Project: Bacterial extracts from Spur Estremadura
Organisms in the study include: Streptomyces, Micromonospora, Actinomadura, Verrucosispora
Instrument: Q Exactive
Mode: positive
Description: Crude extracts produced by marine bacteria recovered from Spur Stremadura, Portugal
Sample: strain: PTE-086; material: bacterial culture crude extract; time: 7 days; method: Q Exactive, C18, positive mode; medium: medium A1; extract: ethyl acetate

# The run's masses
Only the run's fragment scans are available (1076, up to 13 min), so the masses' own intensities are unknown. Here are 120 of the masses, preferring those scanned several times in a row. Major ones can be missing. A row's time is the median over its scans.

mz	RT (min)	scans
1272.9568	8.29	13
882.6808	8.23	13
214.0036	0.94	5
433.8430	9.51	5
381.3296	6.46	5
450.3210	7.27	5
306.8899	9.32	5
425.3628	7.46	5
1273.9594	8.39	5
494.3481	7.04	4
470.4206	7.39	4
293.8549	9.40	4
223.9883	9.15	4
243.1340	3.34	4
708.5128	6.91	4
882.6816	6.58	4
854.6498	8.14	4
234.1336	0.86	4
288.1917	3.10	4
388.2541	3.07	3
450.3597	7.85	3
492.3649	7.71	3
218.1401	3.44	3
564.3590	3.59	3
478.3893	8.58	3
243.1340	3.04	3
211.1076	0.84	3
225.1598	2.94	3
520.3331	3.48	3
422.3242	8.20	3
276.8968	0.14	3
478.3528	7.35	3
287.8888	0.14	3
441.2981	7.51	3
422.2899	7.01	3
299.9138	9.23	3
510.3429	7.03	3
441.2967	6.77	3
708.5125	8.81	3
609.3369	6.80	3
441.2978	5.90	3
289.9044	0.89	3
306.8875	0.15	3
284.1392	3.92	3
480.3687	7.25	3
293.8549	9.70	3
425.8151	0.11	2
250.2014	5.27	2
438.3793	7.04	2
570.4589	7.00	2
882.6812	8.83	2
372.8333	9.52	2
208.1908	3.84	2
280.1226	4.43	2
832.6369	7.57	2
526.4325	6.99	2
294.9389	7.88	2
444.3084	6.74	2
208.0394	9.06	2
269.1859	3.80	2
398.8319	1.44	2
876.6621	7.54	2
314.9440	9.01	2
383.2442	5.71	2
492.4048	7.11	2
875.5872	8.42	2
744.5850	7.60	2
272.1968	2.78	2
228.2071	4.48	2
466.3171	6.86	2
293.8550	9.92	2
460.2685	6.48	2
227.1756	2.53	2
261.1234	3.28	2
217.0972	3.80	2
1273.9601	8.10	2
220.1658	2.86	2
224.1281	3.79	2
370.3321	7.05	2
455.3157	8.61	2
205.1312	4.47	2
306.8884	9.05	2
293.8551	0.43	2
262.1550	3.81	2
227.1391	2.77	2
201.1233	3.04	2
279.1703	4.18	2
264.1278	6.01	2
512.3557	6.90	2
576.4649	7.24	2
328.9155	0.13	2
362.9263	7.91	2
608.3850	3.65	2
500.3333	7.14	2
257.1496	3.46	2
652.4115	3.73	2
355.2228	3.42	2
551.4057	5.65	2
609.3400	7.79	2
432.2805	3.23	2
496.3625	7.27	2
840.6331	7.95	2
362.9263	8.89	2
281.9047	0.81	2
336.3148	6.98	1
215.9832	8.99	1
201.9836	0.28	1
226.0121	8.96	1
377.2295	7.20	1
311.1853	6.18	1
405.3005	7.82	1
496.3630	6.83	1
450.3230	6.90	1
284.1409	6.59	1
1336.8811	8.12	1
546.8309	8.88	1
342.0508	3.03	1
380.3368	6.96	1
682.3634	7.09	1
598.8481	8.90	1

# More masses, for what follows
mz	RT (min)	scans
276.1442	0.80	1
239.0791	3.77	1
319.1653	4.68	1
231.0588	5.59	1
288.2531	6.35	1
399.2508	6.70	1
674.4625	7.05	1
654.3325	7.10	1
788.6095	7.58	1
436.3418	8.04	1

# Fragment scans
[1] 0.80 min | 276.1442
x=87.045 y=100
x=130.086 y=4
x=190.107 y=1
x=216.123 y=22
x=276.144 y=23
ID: [M+H]+ of C12H21NO6, probably 2-[bis(2-acetyloxyethyl)amino]ethyl acetate, CC(=O)OCCN(CCOC(C)=O)CCOC(C)=O. Likely class: Carboxylic acids and derivatives.
Peak assignments:
  87.045 C4H7O2+ (*CCOC(C)=O)
  216.123 C10H18NO4+ (*CCN(CCOC(C)=O)CCOC(C)=O)
  276.144 C12H22NO6+ (precursor)
Structure candidates for C12H21NO6 [M+H]+, most likely first:
  2-[bis(2-acetyloxyethyl)amino]ethyl acetate, CC(=O)OCCN(CCOC(C)=O)CCOC(C)=O, p=0.76
  none of these, p=0.24

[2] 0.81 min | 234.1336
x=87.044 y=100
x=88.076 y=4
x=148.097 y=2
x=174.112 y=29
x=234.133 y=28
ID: [M+H]+ of C10H19NO5; best candidate, uncertain: 2-[2-acetyloxyethyl(2-hydroxyethyl)amino]ethyl acetate, CC(=O)OCCN(CCO)CCOC(C)=O. Likely class: Carboxylic acids and derivatives.
Peak assignments:
  87.044 C4H7O2+
  174.112 C8H16NO3+ (loss of C2H4O2)
  234.133 C10H20NO5+ (precursor)
Structure candidates for C10H19NO5 [M+H]+, most likely first:
  2-[2-acetyloxyethyl(2-hydroxyethyl)amino]ethyl acetate, CC(=O)OCCN(CCO)CCOC(C)=O, p=0.64
  none of these, p=0.36

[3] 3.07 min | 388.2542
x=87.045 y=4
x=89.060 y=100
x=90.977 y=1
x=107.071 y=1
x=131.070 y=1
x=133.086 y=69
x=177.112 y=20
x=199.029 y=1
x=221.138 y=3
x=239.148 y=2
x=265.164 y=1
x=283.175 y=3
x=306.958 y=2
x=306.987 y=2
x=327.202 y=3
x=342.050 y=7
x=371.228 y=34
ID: Best structure, with high confidence: Octaethylene glycol, OCCOCCOCCOCCOCCOCCOCCOCCO (C16H34O9, [M+NH4]+). Likely class: Organooxygen compounds.
Peak assignments:
  87.045 C4H7O2+
  89.060 C4H9O2+ (*CCOCCO)
  133.086 C6H13O3+ (*CCOCCOCCO)
  177.112 C8H17O4+ (*CCOCCOCCOCCO)
  371.228 C16H35O9+ (loss of NH3)
Structure candidates for C16H34O9 [M+NH4]+, most likely first:
  Octaethylene glycol, OCCOCCOCCOCCOCCOCCOCCOCCO, p=0.91
  none of these, p=0.09

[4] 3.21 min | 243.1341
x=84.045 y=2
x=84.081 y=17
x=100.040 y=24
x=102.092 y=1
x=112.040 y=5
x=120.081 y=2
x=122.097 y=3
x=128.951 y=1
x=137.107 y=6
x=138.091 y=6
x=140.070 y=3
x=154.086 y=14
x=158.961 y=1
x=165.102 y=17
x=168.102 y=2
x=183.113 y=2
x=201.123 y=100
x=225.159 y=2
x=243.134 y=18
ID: UNII-73HDP58ZFK, C11H18N2O4, [M+H]+, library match (level 2). SMILES C1CC(=O)N(CCCCCN(O)C(C)=O)C1=O Alternative with the same formula: CC(=O)N(O)CCCCCn1c(O)ccc1O. (Organic acids and derivatives > Carboxylic acids and derivatives).
Peak assignments:
  84.081 C5H10N+
  100.040 C4H6NO2+
  112.040 C5H6NO2+
  122.097 C8H12N+
  137.107 C8H13N2+
  138.091 C8H12NO+
  140.070 C7H10NO2+
  154.086 C8H12NO2+ (loss of C3H7NO2)
  165.102 C9H13N2O+ (loss of C2H6O3)
  168.102 C9H14NO2+ (loss of C2H5NO2)
  183.113 C9H15N2O2+ (loss of C2H4O2)
  201.123 C9H17N2O3+ (loss of C2H2O)
  243.134 C11H19N2O4+ (precursor)

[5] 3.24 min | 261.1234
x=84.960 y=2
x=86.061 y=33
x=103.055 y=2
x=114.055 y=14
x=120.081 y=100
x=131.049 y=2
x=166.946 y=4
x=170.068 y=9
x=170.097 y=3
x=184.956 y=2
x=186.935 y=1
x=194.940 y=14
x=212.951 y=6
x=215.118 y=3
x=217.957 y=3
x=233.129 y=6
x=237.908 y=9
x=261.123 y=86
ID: C14H16N2O3, [M+H]+: cyclo(Phe-4-Hyp) or an isomer (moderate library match). N1C(=O)C2CC(O)CN2C(=O)C1Cc1ccccc1 Could also be cyclo(-L-Phe-D-6-Hyp) (O=C1C(Cc2ccccc2)NC(=O)C2(O)CCCN12). Compound class: Carboxylic acids and derivatives.
Peak assignments:
  103.055 C8H7+
  114.055 C5H8NO2+
  120.081 C8H10N+
  131.049 C9H7O+
  215.118 C13H15N2O+ (loss of CH2O2)
  233.129 C13H17N2O2+ (loss of CO)
  261.123 C14H17N2O3+ (precursor)

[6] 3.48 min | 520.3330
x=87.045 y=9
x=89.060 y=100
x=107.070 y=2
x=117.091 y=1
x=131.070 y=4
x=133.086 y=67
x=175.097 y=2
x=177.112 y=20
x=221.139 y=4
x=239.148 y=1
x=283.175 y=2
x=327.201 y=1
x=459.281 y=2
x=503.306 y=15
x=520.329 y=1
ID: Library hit: undecaethylene glycol; C22H46O12; [M+NH4]+; OCCOCCOCCOCCOCCOCCOCCOCCOCCOCCOCCO. No standard was run, so an isomer is possible. Class: Organic oxygen compounds / Organooxygen compounds.
Peak assignments:
  87.045 C4H7O2+
  89.060 C4H9O2+ (*CCOCCO)
  131.070 C6H11O3+
  133.086 C6H13O3+ (*CCOCCOCCO)
  175.097 C8H15O4+
  177.112 C8H17O4+ (*CCOCCOCCOCCO)
  221.139 C10H21O5+ (*CCOCCOCCOCCOCCO)
  503.306 C22H47O12+ (loss of NH3)
  520.329 C22H50NO12+ (precursor)

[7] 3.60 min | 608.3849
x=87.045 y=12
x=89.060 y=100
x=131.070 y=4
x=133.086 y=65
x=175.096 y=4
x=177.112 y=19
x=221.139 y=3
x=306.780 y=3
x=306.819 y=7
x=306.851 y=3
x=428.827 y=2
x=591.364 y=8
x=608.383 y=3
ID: Level 3: C26H54O14 | [M+NH4]+ | HO-PEG13-OH or isomer | C(COCCOCCOCCOCCOCCOCCO)OCCOCCOCCOCCOCCOCCO.
Peak assignments:
  87.045 C4H7O2+
  89.060 C4H9O2+
  133.086 C6H13O3+
  177.112 C8H17O4+
  221.139 C10H21O5+
  608.383 C26H58NO14+ (precursor)

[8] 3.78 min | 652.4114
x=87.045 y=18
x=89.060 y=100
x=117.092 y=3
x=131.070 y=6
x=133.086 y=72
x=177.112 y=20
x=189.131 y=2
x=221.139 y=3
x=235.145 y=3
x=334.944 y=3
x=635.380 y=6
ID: [M+NH4]+ of C28H58O15. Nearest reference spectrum HO-PEG14-OH, OCCOCCOCCOCCOCCOCCOCCOCCOCCOCCOCCOCCOCCOCCO; the fit is partial, so an isomer is as likely.
Peak assignments:
  87.045 C4H7O2+
  89.060 C4H9O2+
  117.092 C6H13O2+
  131.070 C6H11O3+
  133.086 C6H13O3+
  177.112 C8H17O4+
  221.139 C10H21O5+

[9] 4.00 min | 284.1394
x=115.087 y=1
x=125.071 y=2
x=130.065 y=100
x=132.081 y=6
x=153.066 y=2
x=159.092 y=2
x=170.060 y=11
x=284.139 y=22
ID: [M+H]+, C16H17N3O2, O=C1NC(Cc2c[nH]c3ccccc23)C(=O)N2CCCC12, cyclo(L-Trp-L-Pro) [level 2]. Belongs to Organic acids and derivatives / Carboxylic acids and derivatives.
Peak assignments:
  115.087 C5H11N2O+
  125.071 C6H9N2O+
  130.065 C9H8N+ indolylmethyl (quinolinium)
  132.081 C9H10N+ (*Cc1c[nH]c2ccccc12)
  153.066 C7H9N2O2+ (*C1NC(=O)C2CCCN2C1=O)
  159.092 C10H11N2+ tryptophan immonium
  170.060 C11H8NO+
  284.139 C16H18N3O2+ (precursor)

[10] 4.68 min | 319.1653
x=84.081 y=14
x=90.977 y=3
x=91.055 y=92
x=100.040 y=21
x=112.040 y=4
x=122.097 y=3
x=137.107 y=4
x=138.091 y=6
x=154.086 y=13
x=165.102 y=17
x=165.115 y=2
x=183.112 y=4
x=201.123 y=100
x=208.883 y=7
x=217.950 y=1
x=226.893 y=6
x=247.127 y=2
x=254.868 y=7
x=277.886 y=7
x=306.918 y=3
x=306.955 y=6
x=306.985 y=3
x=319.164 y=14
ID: [M+H]+ of C17H22N2O4; best candidate, uncertain: Terragine B, O=C(Cc1ccccc1)N(O)CCCCCN1C(=O)CCC1=O.
Peak assignments:
  84.081 C5H10N+
  91.055 C7H7+
  100.040 C4H6NO2+
  137.107 C8H13N2+
  138.091 C8H12NO+
  154.086 C8H12NO2+
  165.102 C9H13N2O+
  183.112 C9H15N2O2+
  201.123 C9H17N2O3+
  319.164 C17H23N2O4+ (precursor)
Structure candidates for C17H22N2O4 [M+H]+, most likely first:
  Terragine B, O=C(Cc1ccccc1)N(O)CCCCCN1C(=O)CCC1=O, p=0.63
  none of these, p=0.37

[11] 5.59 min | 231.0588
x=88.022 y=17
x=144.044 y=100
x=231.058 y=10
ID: [M+H]+ of C12H10N2OS; best candidate, uncertain: 3-(4,5-dihydro-1,3-thiazole-2-carbonyl)-1H-indole, O=C(C1=NCCS1)c1c[nH]c2ccccc12. Likely class: Indoles and derivatives.
Peak assignments:
  88.022 C3H6NS+
  144.044 C9H6NO+ (loss of C3H5NS)
  231.058 C12H11N2OS+ (precursor)
Structure candidates for C12H10N2OS [M+H]+, most likely first:
  3-(4,5-dihydro-1,3-thiazole-2-carbonyl)-1H-indole, O=C(C1=NCCS1)c1c[nH]c2ccccc12, p=0.56
  none of these, p=0.44

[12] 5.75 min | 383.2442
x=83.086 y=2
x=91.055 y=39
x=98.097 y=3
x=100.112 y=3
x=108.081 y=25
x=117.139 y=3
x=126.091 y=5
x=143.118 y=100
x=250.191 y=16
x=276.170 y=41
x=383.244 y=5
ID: [M+H]+ of C22H30N4O2, probably 1-benzyl-3-[6-(benzylcarbamoylamino)hexyl]urea, O=C(NCCCCCCNC(=O)NCc1ccccc1)NCc1ccccc1. Likely class: Benzene and substituted derivatives.
Peak assignments:
  91.055 C7H7+ benzyl/tropylium
  108.081 C7H10N+ (*NCc1ccccc1)
  126.091 C7H12NO+
  143.118 C7H15N2O+
  250.191 C14H24N3O+ (*NCCCCCCNC(=O)NCc1ccccc1)
  276.170 C15H22N3O2+ (*C(=O)NCCCCCCNC(=O)NCc1ccccc1)
  383.244 C22H31N4O2+ (precursor)
Structure candidates for C22H30N4O2 [M+H]+, most likely first:
  1-benzyl-3-[6-(benzylcarbamoylamino)hexyl]urea, O=C(NCCCCCCNC(=O)NCc1ccccc1)NCc1ccccc1, p=0.74
  none of these, p=0.26

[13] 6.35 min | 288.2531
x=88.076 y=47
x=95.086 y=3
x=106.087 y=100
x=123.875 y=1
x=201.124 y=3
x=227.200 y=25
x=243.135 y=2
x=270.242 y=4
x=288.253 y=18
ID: Lauryl diethanolamide, CCCCCCCCCCCC(=O)N(CCO)CCO or a close isomer (C16H33NO3, [M+H]+). Likely class: Fatty Acyls.
Peak assignments:
  88.076 C4H10NO+
  106.087 C4H12NO2+
  227.200 C14H27O2+ (loss of C2H7NO)
  270.242 C16H32NO2+ (loss of H2O)
  288.253 C16H34NO3+ (precursor)
Structure candidates for C16H33NO3 [M+H]+, most likely first:
  Lauryl diethanolamide, CCCCCCCCCCCC(=O)N(CCO)CCO, p=0.16
  none of these, p=0.84

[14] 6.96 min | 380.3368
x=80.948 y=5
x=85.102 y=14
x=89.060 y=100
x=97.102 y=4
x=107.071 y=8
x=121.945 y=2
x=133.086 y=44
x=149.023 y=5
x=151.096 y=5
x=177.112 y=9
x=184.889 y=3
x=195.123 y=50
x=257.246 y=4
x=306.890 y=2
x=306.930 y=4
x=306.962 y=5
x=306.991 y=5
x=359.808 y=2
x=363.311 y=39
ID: [M+NH4]+ of C20H42O5; probably 3,6,9,12-Tetraoxatetracosan-1-ol, CCCCCCCCCCCCOCCOCCOCCOCCO or a near isomer. Likely class: Organooxygen compounds.
Peak assignments:
  85.102 C6H13+
  107.071 C4H11O3+
  151.096 C6H15O4+
  195.123 C8H19O5+
  363.311 C20H43O5+ (loss of NH3)

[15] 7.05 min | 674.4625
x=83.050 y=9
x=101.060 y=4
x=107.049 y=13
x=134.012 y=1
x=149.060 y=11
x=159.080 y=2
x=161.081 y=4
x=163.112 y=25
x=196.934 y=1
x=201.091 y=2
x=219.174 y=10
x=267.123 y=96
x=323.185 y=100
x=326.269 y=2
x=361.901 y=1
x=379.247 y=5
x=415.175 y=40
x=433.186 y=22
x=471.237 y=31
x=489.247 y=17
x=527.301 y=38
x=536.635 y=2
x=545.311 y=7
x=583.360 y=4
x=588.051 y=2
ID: [M+NH4]+ of C39H60O8, probably CC(C)(C)c1cc(CCC(=O)OCC(CO)(CO)COC(=O)CCc2cc(C(C)(C)C)c(O)c(C(C)(C)C)c2)cc(C(C)(C)C)c1O. Likely class: Benzene and substituted derivatives.
Peak assignments:
  83.050 C5H7O+
  107.049 C7H7O+ hydroxybenzyl
  149.060 C9H9O2+
  161.081 C7H13O4+
  163.112 C11H15O+
  219.174 C15H23O+ (*Cc1cc(C(C)(C)C)c(O)c(C(C)(C)C)c1)
  267.123 C14H19O5+
  323.185 C18H27O5+
  379.247 C22H35O5+
  433.186 C23H29O8+
  489.247 C27H37O8+
  545.311 C31H45O8+
Structure candidates for C39H60O8 [M+NH4]+, most likely first:
  CC(C)(C)c1cc(CCC(=O)OCC(CO)(CO)COC(=O)CCc2cc(C(C)(C)C)c(O)c(C(C)(C)C)c2)cc(C(C)(C)C)c1O, p=0.77
  none of these, p=0.23

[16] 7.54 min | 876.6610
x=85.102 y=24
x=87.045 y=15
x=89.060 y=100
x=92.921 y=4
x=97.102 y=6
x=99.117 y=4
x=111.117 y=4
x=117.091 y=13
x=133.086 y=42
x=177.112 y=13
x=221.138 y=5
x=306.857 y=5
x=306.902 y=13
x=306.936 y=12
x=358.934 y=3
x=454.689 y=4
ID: [M+NH4]+ of C44H90O15; a weak lead is CCCCCCCCCCCCCCCCOCCOCCOCCOCCOCCOCCOCCOCCOCCOCCOCCOCCOCCOCCO or something close to it. Likely class: Organooxygen compounds.
Peak assignments:
  85.102 C6H13+
  87.045 C4H7O2+
  89.060 C4H9O2+
  97.102 C7H13+
  99.117 C7H15+
  111.117 C8H15+
  117.091 C6H13O2+
  133.086 C6H13O3+
  177.112 C8H17O4+
  221.138 C10H21O5+
Structure candidates for C44H90O15 [M+NH4]+, most likely first:
  CCCCCCCCCCCCCCCCOCCOCCOCCOCCOCCOCCOCCOCCOCCOCCOCCOCCOCCOCCO, p=0.43
  none of these, p=0.57

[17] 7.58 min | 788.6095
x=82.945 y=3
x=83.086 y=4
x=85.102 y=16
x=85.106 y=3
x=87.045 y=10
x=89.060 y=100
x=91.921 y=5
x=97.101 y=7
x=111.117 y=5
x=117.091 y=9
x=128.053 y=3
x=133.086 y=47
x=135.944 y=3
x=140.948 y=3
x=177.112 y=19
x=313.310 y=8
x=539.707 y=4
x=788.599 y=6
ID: [M+NH4]+ of C40H82O13; a weak lead is CCCCCCCCCCCCCCCCOCCOCCOCCOCCOCCOCCOCCOCCOCCOCCOCCOCCO or something close to it. Likely class: Organooxygen compounds.
Peak assignments:
  83.086 C6H11+
  85.102 C6H13+
  87.045 C4H7O2+
  89.060 C4H9O2+
  97.101 C7H13+
  111.117 C8H15+
  117.091 C6H13O2+
  133.086 C6H13O3+
  177.112 C8H17O4+
  313.310 C20H41O2+
Structure candidates for C40H82O13 [M+NH4]+, most likely first:
  CCCCCCCCCCCCCCCCOCCOCCOCCOCCOCCOCCOCCOCCOCCOCCOCCOCCO, p=0.38
  CCCCCCCCC(CCCCCC)COCCOCCOCCOCCOCCOCCOCCOCCOCCOCCOCCOCCO, p=0.05
  CCCCCCCCCCCCC(CC)COCCOCCOCCOCCOCCOCCOCCOCCOCCOCCOCCOCCO, p=0.04
  none of these, p=0.53

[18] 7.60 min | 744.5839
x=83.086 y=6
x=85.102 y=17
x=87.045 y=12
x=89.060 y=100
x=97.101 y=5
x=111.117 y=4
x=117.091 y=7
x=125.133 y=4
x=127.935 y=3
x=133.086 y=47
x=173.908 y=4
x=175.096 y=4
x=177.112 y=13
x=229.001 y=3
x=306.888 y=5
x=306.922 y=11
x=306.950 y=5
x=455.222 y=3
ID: [M+NH4]+ of C38H78O12; a weak lead is CCCCCCCCCCCCCCCCOCCOCCOCCOCCOCCOCCOCCOCCOCCOCCOCCO or something close to it. Likely class: Organooxygen compounds.
Peak assignments:
  83.086 C6H11+
  85.102 C6H13+
  87.045 C4H7O2+
  89.060 C4H9O2+
  97.101 C7H13+
  111.117 C8H15+
  117.091 C6H13O2+
  133.086 C6H13O3+
  175.096 C8H15O4+
  177.112 C8H17O4+

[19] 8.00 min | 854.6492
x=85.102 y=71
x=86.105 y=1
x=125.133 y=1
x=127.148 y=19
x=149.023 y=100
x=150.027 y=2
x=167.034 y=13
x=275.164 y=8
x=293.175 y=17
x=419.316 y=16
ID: [2M+NH4]+ of C26H42O4; a weak lead is Diisononyl phthalate, CC(C)CCCCCCOC(=O)c1ccccc1C(=O)OCCCCCCC(C)C or something close to it. Likely class: Benzene and substituted derivatives. Another ion of the same compound would help confirm this.
Peak assignments:
  85.102 C6H13+
  127.148 C9H19+
  149.023 C8H5O3+
  167.034 C8H7O4+
  275.164 C17H23O3+
  293.175 C17H25O4+
  419.316 C26H43O4+

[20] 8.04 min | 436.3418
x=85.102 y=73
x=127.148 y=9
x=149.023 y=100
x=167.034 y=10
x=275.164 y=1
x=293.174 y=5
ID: [M+NH4]+ of C26H42O4; probably Diisononyl phthalate, CC(C)CCCCCCOC(=O)c1ccccc1C(=O)OCCCCCCC(C)C or a near isomer. Likely class: Benzene and substituted derivatives.
Peak assignments:
  85.102 C6H13+
  127.148 C9H19+
  149.023 C8H5O3+
  167.034 C8H7O4+
  293.174 C17H25O4+

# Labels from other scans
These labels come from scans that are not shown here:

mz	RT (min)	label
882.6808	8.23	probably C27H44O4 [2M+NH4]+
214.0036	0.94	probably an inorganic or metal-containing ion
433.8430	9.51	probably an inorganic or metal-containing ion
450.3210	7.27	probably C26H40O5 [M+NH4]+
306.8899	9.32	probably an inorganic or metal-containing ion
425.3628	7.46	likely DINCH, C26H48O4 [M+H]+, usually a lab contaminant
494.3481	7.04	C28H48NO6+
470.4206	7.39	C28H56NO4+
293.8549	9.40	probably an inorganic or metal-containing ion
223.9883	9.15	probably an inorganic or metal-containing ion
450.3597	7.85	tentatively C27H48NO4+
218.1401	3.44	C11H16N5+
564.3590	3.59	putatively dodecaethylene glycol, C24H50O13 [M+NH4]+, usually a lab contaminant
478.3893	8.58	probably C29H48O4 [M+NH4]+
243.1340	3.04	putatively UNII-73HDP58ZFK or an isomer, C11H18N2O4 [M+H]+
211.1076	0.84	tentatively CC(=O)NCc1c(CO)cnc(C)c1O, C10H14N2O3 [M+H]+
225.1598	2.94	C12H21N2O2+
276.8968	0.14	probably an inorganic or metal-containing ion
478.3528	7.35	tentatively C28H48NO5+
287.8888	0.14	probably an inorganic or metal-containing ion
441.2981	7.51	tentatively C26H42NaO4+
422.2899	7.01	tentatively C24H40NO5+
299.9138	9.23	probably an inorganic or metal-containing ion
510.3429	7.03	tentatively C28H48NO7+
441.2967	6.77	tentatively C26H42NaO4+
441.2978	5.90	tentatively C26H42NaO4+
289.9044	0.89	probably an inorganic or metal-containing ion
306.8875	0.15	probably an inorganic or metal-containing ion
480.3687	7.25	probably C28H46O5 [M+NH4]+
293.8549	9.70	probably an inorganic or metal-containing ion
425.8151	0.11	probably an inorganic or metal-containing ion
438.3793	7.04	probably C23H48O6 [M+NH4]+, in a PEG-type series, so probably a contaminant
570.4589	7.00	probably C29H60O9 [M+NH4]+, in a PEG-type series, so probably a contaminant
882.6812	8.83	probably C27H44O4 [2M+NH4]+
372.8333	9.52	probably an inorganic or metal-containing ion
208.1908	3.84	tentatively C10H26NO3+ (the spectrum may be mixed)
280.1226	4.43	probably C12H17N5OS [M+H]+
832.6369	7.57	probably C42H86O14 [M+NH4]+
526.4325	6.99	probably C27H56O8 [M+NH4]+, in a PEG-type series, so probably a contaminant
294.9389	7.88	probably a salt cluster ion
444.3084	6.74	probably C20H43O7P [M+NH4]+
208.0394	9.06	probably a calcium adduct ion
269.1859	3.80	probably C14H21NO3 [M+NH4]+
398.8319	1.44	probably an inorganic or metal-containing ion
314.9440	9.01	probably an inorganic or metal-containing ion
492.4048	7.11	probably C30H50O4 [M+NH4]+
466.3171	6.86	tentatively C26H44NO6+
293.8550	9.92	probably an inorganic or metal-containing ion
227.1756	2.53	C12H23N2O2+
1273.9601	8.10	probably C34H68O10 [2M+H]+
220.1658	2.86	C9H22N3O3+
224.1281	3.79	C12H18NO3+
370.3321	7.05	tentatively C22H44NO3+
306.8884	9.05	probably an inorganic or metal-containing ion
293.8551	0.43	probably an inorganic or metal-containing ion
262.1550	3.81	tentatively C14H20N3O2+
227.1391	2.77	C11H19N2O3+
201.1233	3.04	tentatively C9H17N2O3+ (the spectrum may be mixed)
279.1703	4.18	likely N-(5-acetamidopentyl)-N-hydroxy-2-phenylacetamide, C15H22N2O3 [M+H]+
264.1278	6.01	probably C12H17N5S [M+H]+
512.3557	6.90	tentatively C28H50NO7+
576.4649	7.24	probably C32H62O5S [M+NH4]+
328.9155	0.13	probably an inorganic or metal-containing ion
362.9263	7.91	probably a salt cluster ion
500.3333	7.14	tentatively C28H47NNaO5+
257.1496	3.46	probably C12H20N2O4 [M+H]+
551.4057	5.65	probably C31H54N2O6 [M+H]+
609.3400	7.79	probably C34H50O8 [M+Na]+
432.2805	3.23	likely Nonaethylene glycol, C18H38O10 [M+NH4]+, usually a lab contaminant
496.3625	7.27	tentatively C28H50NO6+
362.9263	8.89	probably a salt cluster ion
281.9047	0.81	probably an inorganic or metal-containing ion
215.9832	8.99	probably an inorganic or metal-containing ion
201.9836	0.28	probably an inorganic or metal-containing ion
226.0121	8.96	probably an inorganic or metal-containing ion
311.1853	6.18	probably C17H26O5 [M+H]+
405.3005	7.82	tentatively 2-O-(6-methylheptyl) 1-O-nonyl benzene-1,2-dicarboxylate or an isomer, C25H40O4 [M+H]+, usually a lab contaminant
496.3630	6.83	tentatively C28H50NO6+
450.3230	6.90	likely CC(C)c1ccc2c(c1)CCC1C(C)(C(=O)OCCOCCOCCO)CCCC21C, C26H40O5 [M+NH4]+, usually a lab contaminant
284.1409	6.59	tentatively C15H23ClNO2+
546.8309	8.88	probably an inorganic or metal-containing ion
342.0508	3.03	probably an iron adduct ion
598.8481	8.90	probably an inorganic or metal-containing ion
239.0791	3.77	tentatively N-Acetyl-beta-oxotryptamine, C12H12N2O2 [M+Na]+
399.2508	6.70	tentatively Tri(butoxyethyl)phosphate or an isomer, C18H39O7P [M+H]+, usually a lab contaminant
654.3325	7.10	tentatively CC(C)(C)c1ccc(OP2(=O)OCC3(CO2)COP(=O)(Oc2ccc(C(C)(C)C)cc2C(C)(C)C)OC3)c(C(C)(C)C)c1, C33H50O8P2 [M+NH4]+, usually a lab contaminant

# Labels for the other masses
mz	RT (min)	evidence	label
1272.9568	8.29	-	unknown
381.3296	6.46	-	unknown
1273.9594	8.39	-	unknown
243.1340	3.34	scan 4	putatively UNII-73HDP58ZFK or an isomer, C11H18N2O4 [M+H]+
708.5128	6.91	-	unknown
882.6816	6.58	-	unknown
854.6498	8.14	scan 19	tentatively Diisononyl phthalate or an isomer, C26H42O4 [2M+NH4]+, usually a lab contaminant
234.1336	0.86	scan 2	tentatively 2-[2-acetyloxyethyl(2-hydroxyethyl)amino]ethyl acetate, C10H19NO5 [M+H]+
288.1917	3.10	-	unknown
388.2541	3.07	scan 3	Octaethylene glycol, C16H34O9 [M+NH4]+, usually a lab contaminant
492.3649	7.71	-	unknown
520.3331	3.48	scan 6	putatively undecaethylene glycol, C22H46O12 [M+NH4]+, usually a lab contaminant
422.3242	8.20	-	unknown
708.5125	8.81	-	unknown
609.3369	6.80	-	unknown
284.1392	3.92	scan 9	putatively cyclo(L-Trp-L-Pro), C16H17N3O2 [M+H]+
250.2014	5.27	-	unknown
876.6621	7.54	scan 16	tentatively CCCCCCCCCCCCCCCCOCCOCCOCCOCCOCCOCCOCCOCCOCCOCCOCCOCCOCCOCCO or an isomer, C44H90O15 [M+NH4]+, usually a lab contaminant
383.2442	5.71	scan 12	likely 1-benzyl-3-[6-(benzylcarbamoylamino)hexyl]urea, C22H30N4O2 [M+H]+, usually a lab contaminant
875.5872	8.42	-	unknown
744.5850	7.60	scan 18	tentatively CCCCCCCCCCCCCCCCOCCOCCOCCOCCOCCOCCOCCOCCOCCOCCOCCO or an isomer, C38H78O12 [M+NH4]+, usually a lab contaminant
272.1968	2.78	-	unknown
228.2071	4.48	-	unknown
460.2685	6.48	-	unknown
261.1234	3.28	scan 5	tentatively cyclo(Phe-4-Hyp) or an isomer, C14H16N2O3 [M+H]+
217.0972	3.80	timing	probably [M+H]+ of the molecule that gives 239.0791 (tentatively N-Acetyl-beta-oxotryptamine)
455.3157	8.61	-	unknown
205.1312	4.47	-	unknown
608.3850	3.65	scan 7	tentatively HO-PEG13-OH or an isomer, C26H54O14 [M+NH4]+, usually a lab contaminant
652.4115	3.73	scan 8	tentatively HO-PEG14-OH or an isomer, C28H58O15 [M+NH4]+, usually a lab contaminant
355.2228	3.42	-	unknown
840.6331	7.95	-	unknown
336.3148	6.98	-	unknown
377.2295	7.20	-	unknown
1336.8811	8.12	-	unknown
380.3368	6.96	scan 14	likely 3,6,9,12-Tetraoxatetracosan-1-ol or an isomer, C20H42O5 [M+NH4]+, usually a lab contaminant
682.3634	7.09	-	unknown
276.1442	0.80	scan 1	likely 2-[bis(2-acetyloxyethyl)amino]ethyl acetate, C12H21NO6 [M+H]+, usually a lab contaminant
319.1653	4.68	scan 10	tentatively Terragine B, C17H22N2O4 [M+H]+
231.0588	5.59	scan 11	tentatively 3-(4,5-dihydro-1,3-thiazole-2-carbonyl)-1H-indole, C12H10N2OS [M+H]+
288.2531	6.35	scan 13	Lauryl diethanolamide or an isomer, C16H33NO3 [M+H]+, usually a lab contaminant
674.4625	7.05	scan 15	likely CC(C)(C)c1cc(CCC(=O)OCC(CO)(CO)COC(=O)CCc2cc(C(C)(C)C)c(O)c(C(C)(C)C)c2)cc(C(C)(C)C)c1O, C39H60O8 [M+NH4]+, usually a lab contaminant
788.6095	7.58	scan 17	tentatively CCCCCCCCCCCCCCCCOCCOCCOCCOCCOCCOCCOCCOCCOCCOCCOCCOCCO or an isomer, C40H82O13 [M+NH4]+, usually a lab contaminant
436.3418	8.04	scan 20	likely Diisononyl phthalate or an isomer, C26H42O4 [M+NH4]+, usually a lab contaminant

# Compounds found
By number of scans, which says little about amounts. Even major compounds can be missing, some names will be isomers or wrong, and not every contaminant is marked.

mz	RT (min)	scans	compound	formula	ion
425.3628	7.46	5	likely DINCH, usually a lab contaminant	C26H48O4	[M+H]+
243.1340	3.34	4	putatively UNII-73HDP58ZFK or an isomer	C11H18N2O4	[M+H]+
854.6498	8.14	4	tentatively Diisononyl phthalate or an isomer, usually a lab contaminant	C26H42O4	[2M+NH4]+
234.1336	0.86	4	tentatively 2-[2-acetyloxyethyl(2-hydroxyethyl)amino]ethyl acetate	C10H19NO5	[M+H]+
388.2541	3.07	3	Octaethylene glycol, usually a lab contaminant	C16H34O9	[M+NH4]+
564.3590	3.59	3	putatively dodecaethylene glycol, usually a lab contaminant	C24H50O13	[M+NH4]+
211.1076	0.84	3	tentatively CC(=O)NCc1c(CO)cnc(C)c1O	C10H14N2O3	[M+H]+
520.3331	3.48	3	putatively undecaethylene glycol, usually a lab contaminant	C22H46O12	[M+NH4]+
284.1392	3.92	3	putatively cyclo(L-Trp-L-Pro)	C16H17N3O2	[M+H]+
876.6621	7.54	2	tentatively CCCCCCCCCCCCCCCCOCCOCCOCCOCCOCCOCCOCCOCCOCCOCCOCCOCCOCCOCCO or an isomer, usually a lab contaminant	C44H90O15	[M+NH4]+
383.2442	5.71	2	likely 1-benzyl-3-[6-(benzylcarbamoylamino)hexyl]urea, usually a lab contaminant	C22H30N4O2	[M+H]+
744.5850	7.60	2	tentatively CCCCCCCCCCCCCCCCOCCOCCOCCOCCOCCOCCOCCOCCOCCOCCOCCO or an isomer, usually a lab contaminant	C38H78O12	[M+NH4]+
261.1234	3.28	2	tentatively cyclo(Phe-4-Hyp) or an isomer	C14H16N2O3	[M+H]+
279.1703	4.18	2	likely N-(5-acetamidopentyl)-N-hydroxy-2-phenylacetamide	C15H22N2O3	[M+H]+
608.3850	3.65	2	tentatively HO-PEG13-OH or an isomer, usually a lab contaminant	C26H54O14	[M+NH4]+
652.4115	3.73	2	tentatively HO-PEG14-OH or an isomer, usually a lab contaminant	C28H58O15	[M+NH4]+
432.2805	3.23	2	likely Nonaethylene glycol, usually a lab contaminant	C18H38O10	[M+NH4]+
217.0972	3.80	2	tentatively N-Acetyl-beta-oxotryptamine	C12H12N2O2	probably [M+H]+
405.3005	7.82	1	tentatively 2-O-(6-methylheptyl) 1-O-nonyl benzene-1,2-dicarboxylate or an isomer, usually a lab contaminant	C25H40O4	[M+H]+
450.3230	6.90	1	likely CC(C)c1ccc2c(c1)CCC1C(C)(C(=O)OCCOCCOCCO)CCCC21C, usually a lab contaminant	C26H40O5	[M+NH4]+
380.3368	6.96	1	likely 3,6,9,12-Tetraoxatetracosan-1-ol or an isomer, usually a lab contaminant	C20H42O5	[M+NH4]+
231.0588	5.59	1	tentatively 3-(4,5-dihydro-1,3-thiazole-2-carbonyl)-1H-indole	C12H10N2OS	[M+H]+
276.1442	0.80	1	likely 2-[bis(2-acetyloxyethyl)amino]ethyl acetate, usually a lab contaminant	C12H21NO6	[M+H]+
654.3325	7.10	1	tentatively CC(C)(C)c1ccc(OP2(=O)OCC3(CO2)COP(=O)(Oc2ccc(C(C)(C)C)cc2C(C)(C)C)OC3)c(C(C)(C)C)c1, usually a lab contaminant	C33H50O8P2	[M+NH4]+
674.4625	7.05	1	likely CC(C)(C)c1cc(CCC(=O)OCC(CO)(CO)COC(=O)CCc2cc(C(C)(C)C)c(O)c(C(C)(C)C)c2)cc(C(C)(C)C)c1O, usually a lab contaminant	C39H60O8	[M+NH4]+
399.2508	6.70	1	tentatively Tri(butoxyethyl)phosphate or an isomer, usually a lab contaminant	C18H39O7P	[M+H]+
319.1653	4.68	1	tentatively Terragine B	C17H22N2O4	[M+H]+
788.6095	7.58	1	tentatively CCCCCCCCCCCCCCCCOCCOCCOCCOCCOCCOCCOCCOCCOCCOCCOCCOCCO or an isomer, usually a lab contaminant	C40H82O13	[M+NH4]+
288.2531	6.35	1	Lauryl diethanolamide or an isomer, usually a lab contaminant	C16H33NO3	[M+H]+
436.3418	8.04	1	likely Diisononyl phthalate or an isomer, usually a lab contaminant	C26H42O4	[M+NH4]+